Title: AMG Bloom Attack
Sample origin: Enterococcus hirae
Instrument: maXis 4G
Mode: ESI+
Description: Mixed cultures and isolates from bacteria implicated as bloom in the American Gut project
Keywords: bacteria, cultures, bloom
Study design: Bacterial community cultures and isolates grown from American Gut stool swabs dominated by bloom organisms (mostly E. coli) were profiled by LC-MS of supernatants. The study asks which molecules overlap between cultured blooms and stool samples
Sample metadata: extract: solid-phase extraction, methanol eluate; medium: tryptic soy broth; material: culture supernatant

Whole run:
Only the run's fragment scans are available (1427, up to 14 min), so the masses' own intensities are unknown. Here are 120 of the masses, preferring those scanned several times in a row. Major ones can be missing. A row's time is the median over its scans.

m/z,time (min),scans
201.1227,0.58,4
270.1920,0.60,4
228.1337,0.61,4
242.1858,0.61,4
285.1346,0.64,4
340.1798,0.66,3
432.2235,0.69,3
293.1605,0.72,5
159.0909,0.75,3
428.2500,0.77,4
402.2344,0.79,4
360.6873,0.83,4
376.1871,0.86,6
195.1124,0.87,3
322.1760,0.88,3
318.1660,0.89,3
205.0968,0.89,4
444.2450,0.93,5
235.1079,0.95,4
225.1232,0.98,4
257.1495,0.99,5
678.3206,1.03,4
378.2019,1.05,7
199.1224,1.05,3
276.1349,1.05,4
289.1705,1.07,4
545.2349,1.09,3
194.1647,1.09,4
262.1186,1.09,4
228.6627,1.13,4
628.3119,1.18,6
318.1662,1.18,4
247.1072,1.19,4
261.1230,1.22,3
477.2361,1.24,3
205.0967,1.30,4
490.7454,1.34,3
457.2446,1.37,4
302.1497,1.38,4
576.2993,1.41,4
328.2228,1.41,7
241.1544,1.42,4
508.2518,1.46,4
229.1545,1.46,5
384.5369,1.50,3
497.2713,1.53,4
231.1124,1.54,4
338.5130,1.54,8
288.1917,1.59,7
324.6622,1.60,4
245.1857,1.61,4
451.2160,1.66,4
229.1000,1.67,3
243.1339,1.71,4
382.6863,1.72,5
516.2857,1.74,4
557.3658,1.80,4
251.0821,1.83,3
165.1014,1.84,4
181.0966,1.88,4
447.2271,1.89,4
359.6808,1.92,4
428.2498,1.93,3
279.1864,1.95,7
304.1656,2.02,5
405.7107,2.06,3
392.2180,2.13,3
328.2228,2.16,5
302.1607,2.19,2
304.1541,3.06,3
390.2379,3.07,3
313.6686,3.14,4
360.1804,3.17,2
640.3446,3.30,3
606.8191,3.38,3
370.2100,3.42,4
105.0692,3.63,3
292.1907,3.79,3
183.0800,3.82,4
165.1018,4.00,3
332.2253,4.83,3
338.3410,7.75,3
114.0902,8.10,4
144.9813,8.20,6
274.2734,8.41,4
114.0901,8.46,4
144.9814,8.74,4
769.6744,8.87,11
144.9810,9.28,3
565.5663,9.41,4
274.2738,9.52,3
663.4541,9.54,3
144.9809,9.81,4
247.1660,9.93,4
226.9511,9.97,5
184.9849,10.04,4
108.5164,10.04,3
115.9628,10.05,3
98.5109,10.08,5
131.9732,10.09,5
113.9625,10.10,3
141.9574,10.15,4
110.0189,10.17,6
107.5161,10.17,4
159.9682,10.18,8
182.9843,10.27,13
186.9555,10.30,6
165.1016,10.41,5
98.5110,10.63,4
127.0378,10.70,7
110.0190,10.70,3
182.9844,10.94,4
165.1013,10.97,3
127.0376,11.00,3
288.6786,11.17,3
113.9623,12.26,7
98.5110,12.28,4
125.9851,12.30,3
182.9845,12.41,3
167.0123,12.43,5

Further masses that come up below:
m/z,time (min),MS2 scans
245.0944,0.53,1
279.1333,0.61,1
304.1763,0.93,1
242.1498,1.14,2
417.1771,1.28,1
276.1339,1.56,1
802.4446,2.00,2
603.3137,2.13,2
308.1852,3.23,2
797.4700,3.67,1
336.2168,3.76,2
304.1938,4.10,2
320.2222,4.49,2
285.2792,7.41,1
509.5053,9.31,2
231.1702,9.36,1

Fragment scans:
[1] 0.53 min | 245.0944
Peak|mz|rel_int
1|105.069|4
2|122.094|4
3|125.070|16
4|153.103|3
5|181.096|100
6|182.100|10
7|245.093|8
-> [M+H]+ of C10H16N2O3S; a weak lead is Cyclo(L-Pro-OMet), C[S+]([O-])CCC1NC(=O)C2CCCN2C1=O or something close to it.
Fragment ions:
m/z 125.070 C6H9N2O+
m/z 181.096 C9H13N2O2+ (CH4OS lost)
m/z 245.093 C10H17N2O3S+ (precursor)

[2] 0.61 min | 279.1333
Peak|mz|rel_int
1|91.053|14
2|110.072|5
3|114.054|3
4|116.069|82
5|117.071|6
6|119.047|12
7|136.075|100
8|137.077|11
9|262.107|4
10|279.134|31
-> [M+H]+ of tyrosyl-proline (C14H18N2O4); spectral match. NC(Cc1ccc(O)cc1)C(=O)N1CCCC1C(=O)O.
Fragment ions:
m/z 91.053 C7H7+ benzyl/tropylium
m/z 114.054 C5H8NO2+ (piece *N1CCCC1C(=O)O)
m/z 116.069 C5H10NO2+ (piece *N1CCCC1C(=O)O)
m/z 119.047 C8H7O+
m/z 136.075 C8H10NO+ tyrosine immonium
m/z 262.107 C14H16NO4+ (NH3 lost)
m/z 279.134 C14H19N2O4+ (precursor)

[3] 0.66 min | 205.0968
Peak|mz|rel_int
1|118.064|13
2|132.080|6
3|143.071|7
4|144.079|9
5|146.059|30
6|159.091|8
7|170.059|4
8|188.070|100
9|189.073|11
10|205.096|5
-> Level 2: Tryptophan | C11H12N2O2 | [M+H]+ | NC(Cc1c[nH]c2ccccc12)C(=O)O The isomer O=C(O)CNCc1c[nH]c2ccccc12 fits about as well.
Fragment ions:
m/z 118.064 C8H8N+ (C3H5NO2 lost)
m/z 132.080 C9H10N+ (C2H3NO2 lost)
m/z 144.079 C10H10N+ (CH3NO2 lost)
m/z 146.059 C9H8NO+ (C2H5NO lost)
m/z 159.091 C10H11N2+ (CH2O2 lost)
m/z 170.059 C11H8NO+ (H2O + NH3 lost)
m/z 188.070 C11H10NO2+ (NH3 lost)
m/z 205.096 C11H13N2O2+ (precursor)

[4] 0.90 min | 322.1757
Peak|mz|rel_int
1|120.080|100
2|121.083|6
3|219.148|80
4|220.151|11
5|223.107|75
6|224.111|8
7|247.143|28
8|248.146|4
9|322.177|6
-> Likely Val-Phe-Gly, CC(C)C(N)C(=O)NC(Cc1ccccc1)C(=O)NCC(=O)O or a close isomer (C16H23N3O4, [M+H]+).
Fragment ions:
m/z 120.080 C8H10N+
m/z 219.148 C13H19N2O+
m/z 223.107 C11H15N2O3+ (C5H9NO lost)
m/z 247.143 C14H19N2O2+ (C2H5NO2 lost)
m/z 322.177 C16H24N3O4+ (precursor)

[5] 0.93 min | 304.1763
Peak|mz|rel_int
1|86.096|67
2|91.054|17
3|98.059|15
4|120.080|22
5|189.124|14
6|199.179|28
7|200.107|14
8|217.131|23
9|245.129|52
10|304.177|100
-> [M+H]+ of C15H21N5O2; a weak lead is N=C(N)NCCCC1NC(=O)C(Cc2ccccc2)NC1=O or something close to it.
Chance of each structure for C15H21N5O2 [M+H]+:
N=C(N)NCCCC1NC(=O)C(Cc2ccccc2)NC1=O (41%)
something else (59%)
Fragment ions:
m/z 86.096 C5H12N+
m/z 91.054 C7H7+
m/z 98.059 C5H8NO+
m/z 120.080 C8H10N+
m/z 200.107 C13H14NO+
m/z 217.131 C13H17N2O+ (C2H5N3O lost)
m/z 304.177 C15H22N5O2+ (precursor)

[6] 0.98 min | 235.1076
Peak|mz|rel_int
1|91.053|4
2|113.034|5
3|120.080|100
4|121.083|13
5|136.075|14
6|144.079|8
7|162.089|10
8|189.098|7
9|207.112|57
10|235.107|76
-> Likely CYCLO(-PHE-SER), O=C1NC(Cc2ccccc2)C(=O)NC1CO or a close isomer (C12H14N2O3, [M+H]+).
Fragment ions:
m/z 91.053 C7H7+
m/z 113.034 C4H5N2O2+
m/z 120.080 C8H10N+
m/z 136.075 C8H10NO+ (C4H5NO2 lost)
m/z 144.079 C10H10N+ (C2H5NO3 lost)
m/z 207.112 C11H15N2O2+ (CO lost)
m/z 235.107 C12H15N2O3+ (precursor)

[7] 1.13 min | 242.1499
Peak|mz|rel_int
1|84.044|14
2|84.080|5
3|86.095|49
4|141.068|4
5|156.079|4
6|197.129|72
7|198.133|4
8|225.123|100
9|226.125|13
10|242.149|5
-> [M+H]+ of C11H19N3O3; a weak lead is CC(C)CC1NC(=O)C(CCC(N)=O)NC1=O or something close to it.
Fragment ions:
m/z 84.044 C4H6NO+
m/z 84.080 C5H10N+
m/z 86.095 C5H12N+
m/z 197.129 C10H17N2O2+ (CH3NO lost)
m/z 225.123 C11H17N2O3+ (NH3 lost)
m/z 242.149 C11H20N3O3+ (precursor)

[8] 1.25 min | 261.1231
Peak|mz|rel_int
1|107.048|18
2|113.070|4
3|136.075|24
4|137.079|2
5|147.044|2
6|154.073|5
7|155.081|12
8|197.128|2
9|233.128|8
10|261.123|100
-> Formula C14H16N2O3, ion [M+H]+. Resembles cyclo(tyrosyl-prolyl) (O=C1C(Cc2ccc(O)cc2)N=C(O)C2CCCN12) but not peak for peak; possibly an isomer.
Fragment ions:
m/z 107.048 C7H7O+
m/z 113.070 C5H9N2O+
m/z 136.075 C8H10NO+
m/z 155.081 C7H11N2O2+
m/z 233.128 C13H17N2O2+ (CO lost)
m/z 261.123 C14H17N2O3+ (precursor)

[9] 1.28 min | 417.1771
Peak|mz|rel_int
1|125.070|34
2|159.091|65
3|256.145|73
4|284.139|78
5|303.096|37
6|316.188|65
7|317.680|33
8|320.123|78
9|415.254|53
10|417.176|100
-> Likely O=C(O)CC(NC(=O)C(Cc1c[nH]c2ccccc12)NC(=O)C1CCCN1)C(=O)O or a close isomer (C20H24N4O6, [M+H]+).
Fragment ions:
m/z 125.070 C6H9N2O+
m/z 159.091 C10H11N2+
m/z 303.096 C15H15N2O5+
m/z 320.123 C15H18N3O5+ (C5H7NO lost)
m/z 417.176 C20H25N4O6+ (precursor)

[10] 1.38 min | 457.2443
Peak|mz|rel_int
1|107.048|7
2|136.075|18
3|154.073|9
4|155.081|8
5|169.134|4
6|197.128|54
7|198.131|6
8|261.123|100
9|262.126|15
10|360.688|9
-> [M+H]+ of C24H32N4O5; a weak lead is Mabetailiamide, CC(C)C1NC(=O)C2CCCN2C(=O)C(Cc2ccc(O)cc2)NC(=O)C2CCCN2C1=O or something close to it.
Fragment ions:
m/z 107.048 C7H7O+
m/z 136.075 C8H10NO+
m/z 155.081 C7H11N2O2+
m/z 197.128 C10H17N2O2+
m/z 261.123 C14H17N2O3+

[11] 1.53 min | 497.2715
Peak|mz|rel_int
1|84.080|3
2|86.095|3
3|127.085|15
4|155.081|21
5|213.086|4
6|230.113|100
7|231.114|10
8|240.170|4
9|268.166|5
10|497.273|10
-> [M+H]+ of C22H36N6O7; a weak lead is CCC(C)C(NC(=O)C1CCCN1C(=O)CN)C(=O)N1CCCC1C(=O)NC(CC(N)=O)C(=O)O or something close to it.
Fragment ions:
m/z 127.085 C6H11N2O+
m/z 155.081 C7H11N2O2+
m/z 230.113 C9H16N3O4+
m/z 497.273 C22H37N6O7+ (precursor)

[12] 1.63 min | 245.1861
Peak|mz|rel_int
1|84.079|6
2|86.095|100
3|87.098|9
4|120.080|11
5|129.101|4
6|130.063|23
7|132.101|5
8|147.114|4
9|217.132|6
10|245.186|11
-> Likely H-Ile-Leu-OH, CCC(C)C(N)C(=O)NC(CC(C)C)C(=O)O or a close isomer (C12H24N2O3, [M+H]+).
Fragment ions:
m/z 84.079 C5H10N+
m/z 86.095 C5H12N+
m/z 120.080 C8H10N+
m/z 129.101 C6H13N2O+
m/z 130.063 C9H8N+
m/z 132.101 C6H14NO2+
m/z 245.186 C12H25N2O3+ (precursor)

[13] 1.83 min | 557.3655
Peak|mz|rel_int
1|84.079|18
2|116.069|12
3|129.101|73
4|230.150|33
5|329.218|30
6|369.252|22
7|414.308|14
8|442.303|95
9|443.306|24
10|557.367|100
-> [M+H]+ of C26H48N6O7; a weak lead is CCC(C)C(NC(=O)C(NC(=O)C(CCCCN)NC(=O)C(N)C(C)O)C(C)C)C(=O)N1CCCC1C(=O)O or something close to it.
Chance of each structure for C26H48N6O7 [M+H]+:
CCC(C)C(NC(=O)C(NC(=O)C(CCCCN)NC(=O)C(N)C(C)O)C(C)C)C(=O)N1CCCC1C(=O)O (16%)
something else (84%)
Fragment ions:
m/z 84.079 C5H10N+
m/z 116.069 C5H10NO2+
m/z 129.101 C6H13N2O+
m/z 329.218 C15H29N4O4+
m/z 369.252 C23H33N2O2+
m/z 557.367 C26H49N6O7+ (precursor)

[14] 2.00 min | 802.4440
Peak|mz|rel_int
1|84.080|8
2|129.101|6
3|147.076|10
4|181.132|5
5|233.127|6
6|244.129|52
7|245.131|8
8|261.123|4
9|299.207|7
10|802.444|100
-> [M+H]+ of C38H59N9O10; a weak lead is CC(NC(=O)C(N)CCCCN)C(=O)NC(C(=O)N1CCCC1C(=O)NC(Cc1ccc(O)cc1)C(=O)N1CCCC1C(=O)NC(CCC(N)=O)C(=O)O)C(C)C or something close to it. Class: Carboxylic acids and derivatives.
Fragment ions:
m/z 84.080 C5H10N+
m/z 129.101 C6H13N2O+
m/z 147.076 C5H11N2O3+
m/z 181.132 C10H17N2O+
m/z 233.127 C13H17N2O2+
m/z 299.207 C14H27N4O3+
m/z 802.444 C38H60N9O10+ (precursor)

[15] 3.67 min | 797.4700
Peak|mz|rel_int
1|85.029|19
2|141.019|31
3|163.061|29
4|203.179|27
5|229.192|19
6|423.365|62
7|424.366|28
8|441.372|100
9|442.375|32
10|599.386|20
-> [M+H]+ of C42H68O14; a weak lead is Soyasaponin III, CC1(C)CC(O)C2(C)CCC3(C)C(=CCC4C5(C)CCC(OC6OC(C(=O)O)C(O)C(O)C6OC6OC(CO)C(O)C(O)C6O)C(C)(CO)C5CCC43C)C2C1 or something close to it.
Chance of each structure for C42H68O14 [M+H]+:
Soyasaponin III, CC1(C)CC(O)C2(C)CCC3(C)C(=CCC4C5(C)CCC(OC6OC(C(=O)O)C(O)C(O)C6OC6OC(CO)C(O)C(O)C6O)C(C)(CO)C5CCC43C)C2C1 (38%)
CC1(C)CC2C3=CCC4C5(C)CCC(OC6OC(C(=O)O)C(O)C(O)C6OC6OC(CO)C(O)C(O)C6O)C(C)(CO)C5CCC4(C)C3(C)CCC2(C)CC1O (13%)
something else (49%)
Fragment ions:
m/z 85.029 C4H5O2+
m/z 203.179 C15H23+
m/z 229.192 C17H25+
m/z 441.372 C30H49O2+
m/z 599.386 C36H55O7+

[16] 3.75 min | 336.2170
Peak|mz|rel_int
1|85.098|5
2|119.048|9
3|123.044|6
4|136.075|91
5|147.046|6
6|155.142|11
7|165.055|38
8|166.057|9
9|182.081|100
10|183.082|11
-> C10:0 N-Acyl Tyrosine, C19H29NO4, [M+H]+, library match (level 2). SMILES CCCCCCCCCC(=O)NC(Cc1ccc(O)cc1)C(=O)O Regioisomers cannot be ruled out by MS2.
Fragment ions:
m/z 119.048 C8H7O+
m/z 123.044 C7H7O2+
m/z 136.075 C8H10NO+ tyrosine immonium
m/z 155.142 C10H19O+ (piece *C(=O)CCCCCCCCC)
m/z 182.081 C9H12NO3+ (piece *NC(Cc1ccc(O)cc1)C(=O)O)

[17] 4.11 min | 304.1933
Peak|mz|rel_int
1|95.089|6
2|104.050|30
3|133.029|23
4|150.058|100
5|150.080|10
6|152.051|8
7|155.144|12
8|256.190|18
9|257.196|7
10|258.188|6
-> [M+H]+ of C15H29NO3S, probably 2-(decanoylamino)-4-methylsulfanylbutanoic acid, CCCCCCCCCC(=O)NC(CCSC)C(=O)O.
Chance of each structure for C15H29NO3S [M+H]+:
2-(decanoylamino)-4-methylsulfanylbutanoic acid, CCCCCCCCCC(=O)NC(CCSC)C(=O)O (85%)
something else (15%)
Fragment ions:
m/z 150.058 C5H12NO2S+ (piece *NC(CCSC)C(=O)O)
m/z 152.051 C8H10NS+
m/z 256.190 C14H26NO3+ (CH4S lost)
m/z 258.188 C14H28NOS+ (CH2O2 lost)

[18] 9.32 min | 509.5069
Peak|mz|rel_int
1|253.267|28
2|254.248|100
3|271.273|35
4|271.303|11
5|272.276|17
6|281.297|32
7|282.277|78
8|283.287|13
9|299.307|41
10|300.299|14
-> [M+H]+ of C32H64N2O2; a weak lead is N-[2-(tetradecanoylamino)ethyl]hexadecanamide, CCCCCCCCCCCCCCCC(=O)NCCNC(=O)CCCCCCCCCCCCC or something close to it. This scan alone may not settle the call.
Fragment ions:
m/z 254.248 C16H32NO+
m/z 271.273 C16H35N2O+
m/z 282.277 C18H36NO+

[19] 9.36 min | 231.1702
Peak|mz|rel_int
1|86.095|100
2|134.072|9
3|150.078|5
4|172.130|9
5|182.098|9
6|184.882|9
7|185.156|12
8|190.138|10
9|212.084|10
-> [M+H]+ of C11H22N2O3; a weak lead is H-Ile-Val-OH, CCC(C)C(N)C(=O)NC(C(=O)O)C(C)C or something close to it. This scan alone may not settle the call.
Chance of each structure for C11H22N2O3 [M+H]+:
H-Ile-Val-OH, CCC(C)C(N)C(=O)NC(C(=O)O)C(C)C (47%)
Leucylvaline, CC(C)CC(N)C(=O)NC(C(=O)O)C(C)C (6%)
something else (47%)
Fragment ions:
m/z 86.095 C5H12N+

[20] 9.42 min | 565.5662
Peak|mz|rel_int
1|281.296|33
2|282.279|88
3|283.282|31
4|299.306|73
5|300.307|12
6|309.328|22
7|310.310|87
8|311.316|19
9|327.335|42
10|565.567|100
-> Likely N-[2-(hexadecanoylamino)ethyl]octadecanamide, CCCCCCCCCCCCCCCCCC(=O)NCCNC(=O)CCCCCCCCCCCCCCC or a close isomer (C36H72N2O2, [M+H]+). This scan alone may not settle the call.
Fragment ions:
m/z 282.279 C18H36NO+
m/z 310.310 C20H40NO+
m/z 327.335 C20H43N2O+
m/z 565.567 C36H73N2O2+ (precursor)

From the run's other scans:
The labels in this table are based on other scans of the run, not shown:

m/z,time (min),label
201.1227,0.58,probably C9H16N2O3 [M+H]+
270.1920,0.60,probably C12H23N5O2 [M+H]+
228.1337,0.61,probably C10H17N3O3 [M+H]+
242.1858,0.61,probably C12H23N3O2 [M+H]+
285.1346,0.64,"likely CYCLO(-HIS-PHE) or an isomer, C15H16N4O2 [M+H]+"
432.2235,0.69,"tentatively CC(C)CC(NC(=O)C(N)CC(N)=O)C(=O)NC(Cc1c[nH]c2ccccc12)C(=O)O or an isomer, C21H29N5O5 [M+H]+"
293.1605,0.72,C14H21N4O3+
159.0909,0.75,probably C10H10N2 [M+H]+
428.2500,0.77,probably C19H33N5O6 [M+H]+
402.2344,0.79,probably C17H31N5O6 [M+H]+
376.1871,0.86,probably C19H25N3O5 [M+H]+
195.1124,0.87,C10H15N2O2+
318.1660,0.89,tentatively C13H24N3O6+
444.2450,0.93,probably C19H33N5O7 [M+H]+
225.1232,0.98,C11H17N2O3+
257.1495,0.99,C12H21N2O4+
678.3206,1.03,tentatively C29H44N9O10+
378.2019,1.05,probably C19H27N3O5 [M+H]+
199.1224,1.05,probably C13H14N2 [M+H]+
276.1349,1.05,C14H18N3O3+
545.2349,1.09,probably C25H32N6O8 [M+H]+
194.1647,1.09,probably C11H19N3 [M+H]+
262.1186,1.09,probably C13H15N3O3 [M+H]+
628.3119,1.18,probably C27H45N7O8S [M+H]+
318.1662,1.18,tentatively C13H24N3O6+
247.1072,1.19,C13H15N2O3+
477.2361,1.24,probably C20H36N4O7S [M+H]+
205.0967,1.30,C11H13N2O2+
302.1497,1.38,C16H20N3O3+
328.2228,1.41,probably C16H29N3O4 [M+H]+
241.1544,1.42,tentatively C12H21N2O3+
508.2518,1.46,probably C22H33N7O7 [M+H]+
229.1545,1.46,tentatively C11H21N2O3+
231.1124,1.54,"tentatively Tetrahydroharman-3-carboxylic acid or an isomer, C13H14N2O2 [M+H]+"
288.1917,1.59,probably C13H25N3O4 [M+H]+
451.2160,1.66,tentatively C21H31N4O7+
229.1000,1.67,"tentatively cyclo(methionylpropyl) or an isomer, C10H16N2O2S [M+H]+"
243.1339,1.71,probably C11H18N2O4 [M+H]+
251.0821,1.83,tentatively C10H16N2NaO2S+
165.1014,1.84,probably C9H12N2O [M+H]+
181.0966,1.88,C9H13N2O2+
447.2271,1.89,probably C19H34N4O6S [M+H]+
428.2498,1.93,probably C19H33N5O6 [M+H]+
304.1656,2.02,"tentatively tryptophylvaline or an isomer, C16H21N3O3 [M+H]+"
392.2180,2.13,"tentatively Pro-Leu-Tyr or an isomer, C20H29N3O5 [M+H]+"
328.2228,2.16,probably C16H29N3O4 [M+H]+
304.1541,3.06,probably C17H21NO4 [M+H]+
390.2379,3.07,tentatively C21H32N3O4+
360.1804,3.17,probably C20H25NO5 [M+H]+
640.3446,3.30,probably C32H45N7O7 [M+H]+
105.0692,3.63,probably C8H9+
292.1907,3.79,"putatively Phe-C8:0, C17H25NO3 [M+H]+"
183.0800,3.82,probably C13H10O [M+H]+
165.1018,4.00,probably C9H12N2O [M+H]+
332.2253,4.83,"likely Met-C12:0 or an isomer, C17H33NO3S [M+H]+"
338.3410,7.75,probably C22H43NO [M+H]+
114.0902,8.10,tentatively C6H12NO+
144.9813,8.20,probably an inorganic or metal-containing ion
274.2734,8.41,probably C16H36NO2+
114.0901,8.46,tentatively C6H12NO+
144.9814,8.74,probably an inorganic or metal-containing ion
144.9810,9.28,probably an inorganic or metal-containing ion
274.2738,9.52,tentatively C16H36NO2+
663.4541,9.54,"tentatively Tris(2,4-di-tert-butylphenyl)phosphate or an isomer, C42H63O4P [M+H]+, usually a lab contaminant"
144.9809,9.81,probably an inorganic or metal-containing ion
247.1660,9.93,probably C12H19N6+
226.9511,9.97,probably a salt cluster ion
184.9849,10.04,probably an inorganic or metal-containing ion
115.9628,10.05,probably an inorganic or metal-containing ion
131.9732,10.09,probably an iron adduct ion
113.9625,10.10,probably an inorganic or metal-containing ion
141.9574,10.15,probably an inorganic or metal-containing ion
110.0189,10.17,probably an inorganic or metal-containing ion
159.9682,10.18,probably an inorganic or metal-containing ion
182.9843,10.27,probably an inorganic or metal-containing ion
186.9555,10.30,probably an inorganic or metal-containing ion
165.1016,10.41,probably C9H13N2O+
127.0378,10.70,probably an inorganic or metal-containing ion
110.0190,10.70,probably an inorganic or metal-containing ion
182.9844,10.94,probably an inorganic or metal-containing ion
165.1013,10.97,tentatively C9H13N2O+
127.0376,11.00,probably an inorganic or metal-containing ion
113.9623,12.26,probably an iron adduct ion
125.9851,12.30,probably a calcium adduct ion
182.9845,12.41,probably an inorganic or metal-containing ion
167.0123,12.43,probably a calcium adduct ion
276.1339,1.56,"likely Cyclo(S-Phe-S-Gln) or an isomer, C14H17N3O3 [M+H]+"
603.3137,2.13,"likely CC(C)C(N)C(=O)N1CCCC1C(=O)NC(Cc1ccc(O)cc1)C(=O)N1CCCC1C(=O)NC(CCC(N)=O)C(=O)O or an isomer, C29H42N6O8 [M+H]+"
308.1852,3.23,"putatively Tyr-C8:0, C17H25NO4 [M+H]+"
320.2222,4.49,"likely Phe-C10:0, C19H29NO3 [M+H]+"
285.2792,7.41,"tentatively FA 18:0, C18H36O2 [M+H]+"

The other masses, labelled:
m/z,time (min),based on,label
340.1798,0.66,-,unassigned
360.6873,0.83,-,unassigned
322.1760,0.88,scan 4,"likely Val-Phe-Gly or an isomer, C16H23N3O4 [M+H]+"
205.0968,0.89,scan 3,"putatively Tryptophan or an isomer, C11H12N2O2 [M+H]+"
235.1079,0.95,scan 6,"likely CYCLO(-PHE-SER) or an isomer, C12H14N2O3 [M+H]+"
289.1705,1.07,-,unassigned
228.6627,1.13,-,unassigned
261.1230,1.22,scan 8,"tentatively cyclo(tyrosyl-prolyl) or an isomer, C14H16N2O3 [M+H]+"
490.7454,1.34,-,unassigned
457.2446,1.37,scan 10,"tentatively Mabetailiamide or an isomer, C24H32N4O5 [M+H]+"
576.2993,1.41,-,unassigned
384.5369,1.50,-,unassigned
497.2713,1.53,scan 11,"tentatively CCC(C)C(NC(=O)C1CCCN1C(=O)CN)C(=O)N1CCCC1C(=O)NC(CC(N)=O)C(=O)O or an isomer, C22H36N6O7 [M+H]+"
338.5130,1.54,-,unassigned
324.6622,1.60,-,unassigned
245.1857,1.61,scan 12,"likely H-Ile-Leu-OH or an isomer, C12H24N2O3 [M+H]+"
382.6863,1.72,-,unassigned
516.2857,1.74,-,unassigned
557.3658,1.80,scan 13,"tentatively CCC(C)C(NC(=O)C(NC(=O)C(CCCCN)NC(=O)C(N)C(C)O)C(C)C)C(=O)N1CCCC1C(=O)O or an isomer, C26H48N6O7 [M+H]+"
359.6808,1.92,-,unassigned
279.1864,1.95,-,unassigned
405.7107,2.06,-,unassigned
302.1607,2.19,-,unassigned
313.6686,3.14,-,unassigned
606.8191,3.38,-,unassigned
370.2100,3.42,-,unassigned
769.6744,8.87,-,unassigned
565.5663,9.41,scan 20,"likely N-[2-(hexadecanoylamino)ethyl]octadecanamide or an isomer, C36H72N2O2 [M+H]+, usually a lab contaminant"
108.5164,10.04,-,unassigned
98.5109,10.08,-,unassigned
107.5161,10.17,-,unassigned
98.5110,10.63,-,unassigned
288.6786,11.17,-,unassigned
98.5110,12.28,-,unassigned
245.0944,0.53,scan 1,"tentatively Cyclo(L-Pro-OMet) or an isomer, C10H16N2O3S [M+H]+"
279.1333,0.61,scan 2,"putatively tyrosyl-proline, C14H18N2O4 [M+H]+"
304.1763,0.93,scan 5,"tentatively N=C(N)NCCCC1NC(=O)C(Cc2ccccc2)NC1=O or an isomer, C15H21N5O2 [M+H]+"
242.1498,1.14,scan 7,"tentatively CC(C)CC1NC(=O)C(CCC(N)=O)NC1=O or an isomer, C11H19N3O3 [M+H]+"
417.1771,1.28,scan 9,"likely O=C(O)CC(NC(=O)C(Cc1c[nH]c2ccccc12)NC(=O)C1CCCN1)C(=O)O or an isomer, C20H24N4O6 [M+H]+"
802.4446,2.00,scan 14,"tentatively CC(NC(=O)C(N)CCCCN)C(=O)NC(C(=O)N1CCCC1C(=O)NC(Cc1ccc(O)cc1)C(=O)N1CCCC1C(=O)NC(CCC(N)=O)C(=O)O)C(C)C or an isomer, C38H59N9O10 [M+H]+"
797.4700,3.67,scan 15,"tentatively Soyasaponin III or an isomer, C42H68O14 [M+H]+"
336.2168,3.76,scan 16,"putatively C10:0 N-Acyl Tyrosine, C19H29NO4 [M+H]+"
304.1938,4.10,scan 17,"likely 2-(decanoylamino)-4-methylsulfanylbutanoic acid, C15H29NO3S [M+H]+"
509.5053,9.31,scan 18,"tentatively N-[2-(tetradecanoylamino)ethyl]hexadecanamide or an isomer, C32H64N2O2 [M+H]+, usually a lab contaminant"
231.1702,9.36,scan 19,"tentatively H-Ile-Val-OH or an isomer, C11H22N2O3 [M+H]+"

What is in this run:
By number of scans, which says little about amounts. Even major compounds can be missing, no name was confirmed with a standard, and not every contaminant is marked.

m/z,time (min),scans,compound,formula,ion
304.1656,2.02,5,tentatively tryptophylvaline or an isomer,C16H21N3O3,[M+H]+
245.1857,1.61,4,likely H-Ile-Leu-OH or an isomer,C12H24N2O3,[M+H]+
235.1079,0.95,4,likely CYCLO(-PHE-SER) or an isomer,C12H14N2O3,[M+H]+
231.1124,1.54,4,tentatively Tetrahydroharman-3-carboxylic acid or an isomer,C13H14N2O2,[M+H]+
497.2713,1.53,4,tentatively CCC(C)C(NC(=O)C1CCCN1C(=O)CN)C(=O)N1CCCC1C(=O)NC(CC(N)=O)C(=O)O or an isomer,C22H36N6O7,[M+H]+
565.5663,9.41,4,"likely N-[2-(hexadecanoylamino)ethyl]octadecanamide or an isomer, usually a lab contaminant",C36H72N2O2,[M+H]+
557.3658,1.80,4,tentatively CCC(C)C(NC(=O)C(NC(=O)C(CCCCN)NC(=O)C(N)C(C)O)C(C)C)C(=O)N1CCCC1C(=O)O or an isomer,C26H48N6O7,[M+H]+
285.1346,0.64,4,likely CYCLO(-HIS-PHE) or an isomer,C15H16N4O2,[M+H]+
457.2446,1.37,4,tentatively Mabetailiamide or an isomer,C24H32N4O5,[M+H]+
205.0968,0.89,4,putatively Tryptophan or an isomer,C11H12N2O2,[M+H]+
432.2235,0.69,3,tentatively CC(C)CC(NC(=O)C(N)CC(N)=O)C(=O)NC(Cc1c[nH]c2ccccc12)C(=O)O or an isomer,C21H29N5O5,[M+H]+
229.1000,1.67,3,tentatively cyclo(methionylpropyl) or an isomer,C10H16N2O2S,[M+H]+
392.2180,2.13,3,tentatively Pro-Leu-Tyr or an isomer,C20H29N3O5,[M+H]+
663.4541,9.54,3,"tentatively Tris(2,4-di-tert-butylphenyl)phosphate or an isomer, usually a lab contaminant",C42H63O4P,[M+H]+
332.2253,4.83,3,likely Met-C12:0 or an isomer,C17H33NO3S,[M+H]+
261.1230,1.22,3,tentatively cyclo(tyrosyl-prolyl) or an isomer,C14H16N2O3,[M+H]+
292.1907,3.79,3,putatively Phe-C8:0,C17H25NO3,[M+H]+
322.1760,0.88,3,likely Val-Phe-Gly or an isomer,C16H23N3O4,[M+H]+
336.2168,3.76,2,putatively C10:0 N-Acyl Tyrosine,C19H29NO4,[M+H]+
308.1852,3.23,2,putatively Tyr-C8:0,C17H25NO4,[M+H]+
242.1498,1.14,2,tentatively CC(C)CC1NC(=O)C(CCC(N)=O)NC1=O or an isomer,C11H19N3O3,[M+H]+
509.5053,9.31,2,"tentatively N-[2-(tetradecanoylamino)ethyl]hexadecanamide or an isomer, usually a lab contaminant",C32H64N2O2,[M+H]+
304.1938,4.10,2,likely 2-(decanoylamino)-4-methylsulfanylbutanoic acid,C15H29NO3S,[M+H]+
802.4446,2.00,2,tentatively CC(NC(=O)C(N)CCCCN)C(=O)NC(C(=O)N1CCCC1C(=O)NC(Cc1ccc(O)cc1)C(=O)N1CCCC1C(=O)NC(CCC(N)=O)C(=O)O)C(C)C or an isomer,C38H59N9O10,[M+H]+
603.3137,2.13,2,likely CC(C)C(N)C(=O)N1CCCC1C(=O)NC(Cc1ccc(O)cc1)C(=O)N1CCCC1C(=O)NC(CCC(N)=O)C(=O)O or an isomer,C29H42N6O8,[M+H]+
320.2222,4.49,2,likely Phe-C10:0,C19H29NO3,[M+H]+
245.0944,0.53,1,tentatively Cyclo(L-Pro-OMet) or an isomer,C10H16N2O3S,[M+H]+
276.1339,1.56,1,likely Cyclo(S-Phe-S-Gln) or an isomer,C14H17N3O3,[M+H]+
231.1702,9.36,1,tentatively H-Ile-Val-OH or an isomer,C11H22N2O3,[M+H]+
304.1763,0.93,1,tentatively N=C(N)NCCCC1NC(=O)C(Cc2ccccc2)NC1=O or an isomer,C15H21N5O2,[M+H]+
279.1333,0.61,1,putatively tyrosyl-proline,C14H18N2O4,[M+H]+
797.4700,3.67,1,tentatively Soyasaponin III or an isomer,C42H68O14,[M+H]+
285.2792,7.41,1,tentatively FA 18:0,C18H36O2,[M+H]+
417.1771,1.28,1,likely O=C(O)CC(NC(=O)C(Cc1c[nH]c2ccccc12)NC(=O)C1CCCN1)C(=O)O or an isomer,C20H24N4O6,[M+H]+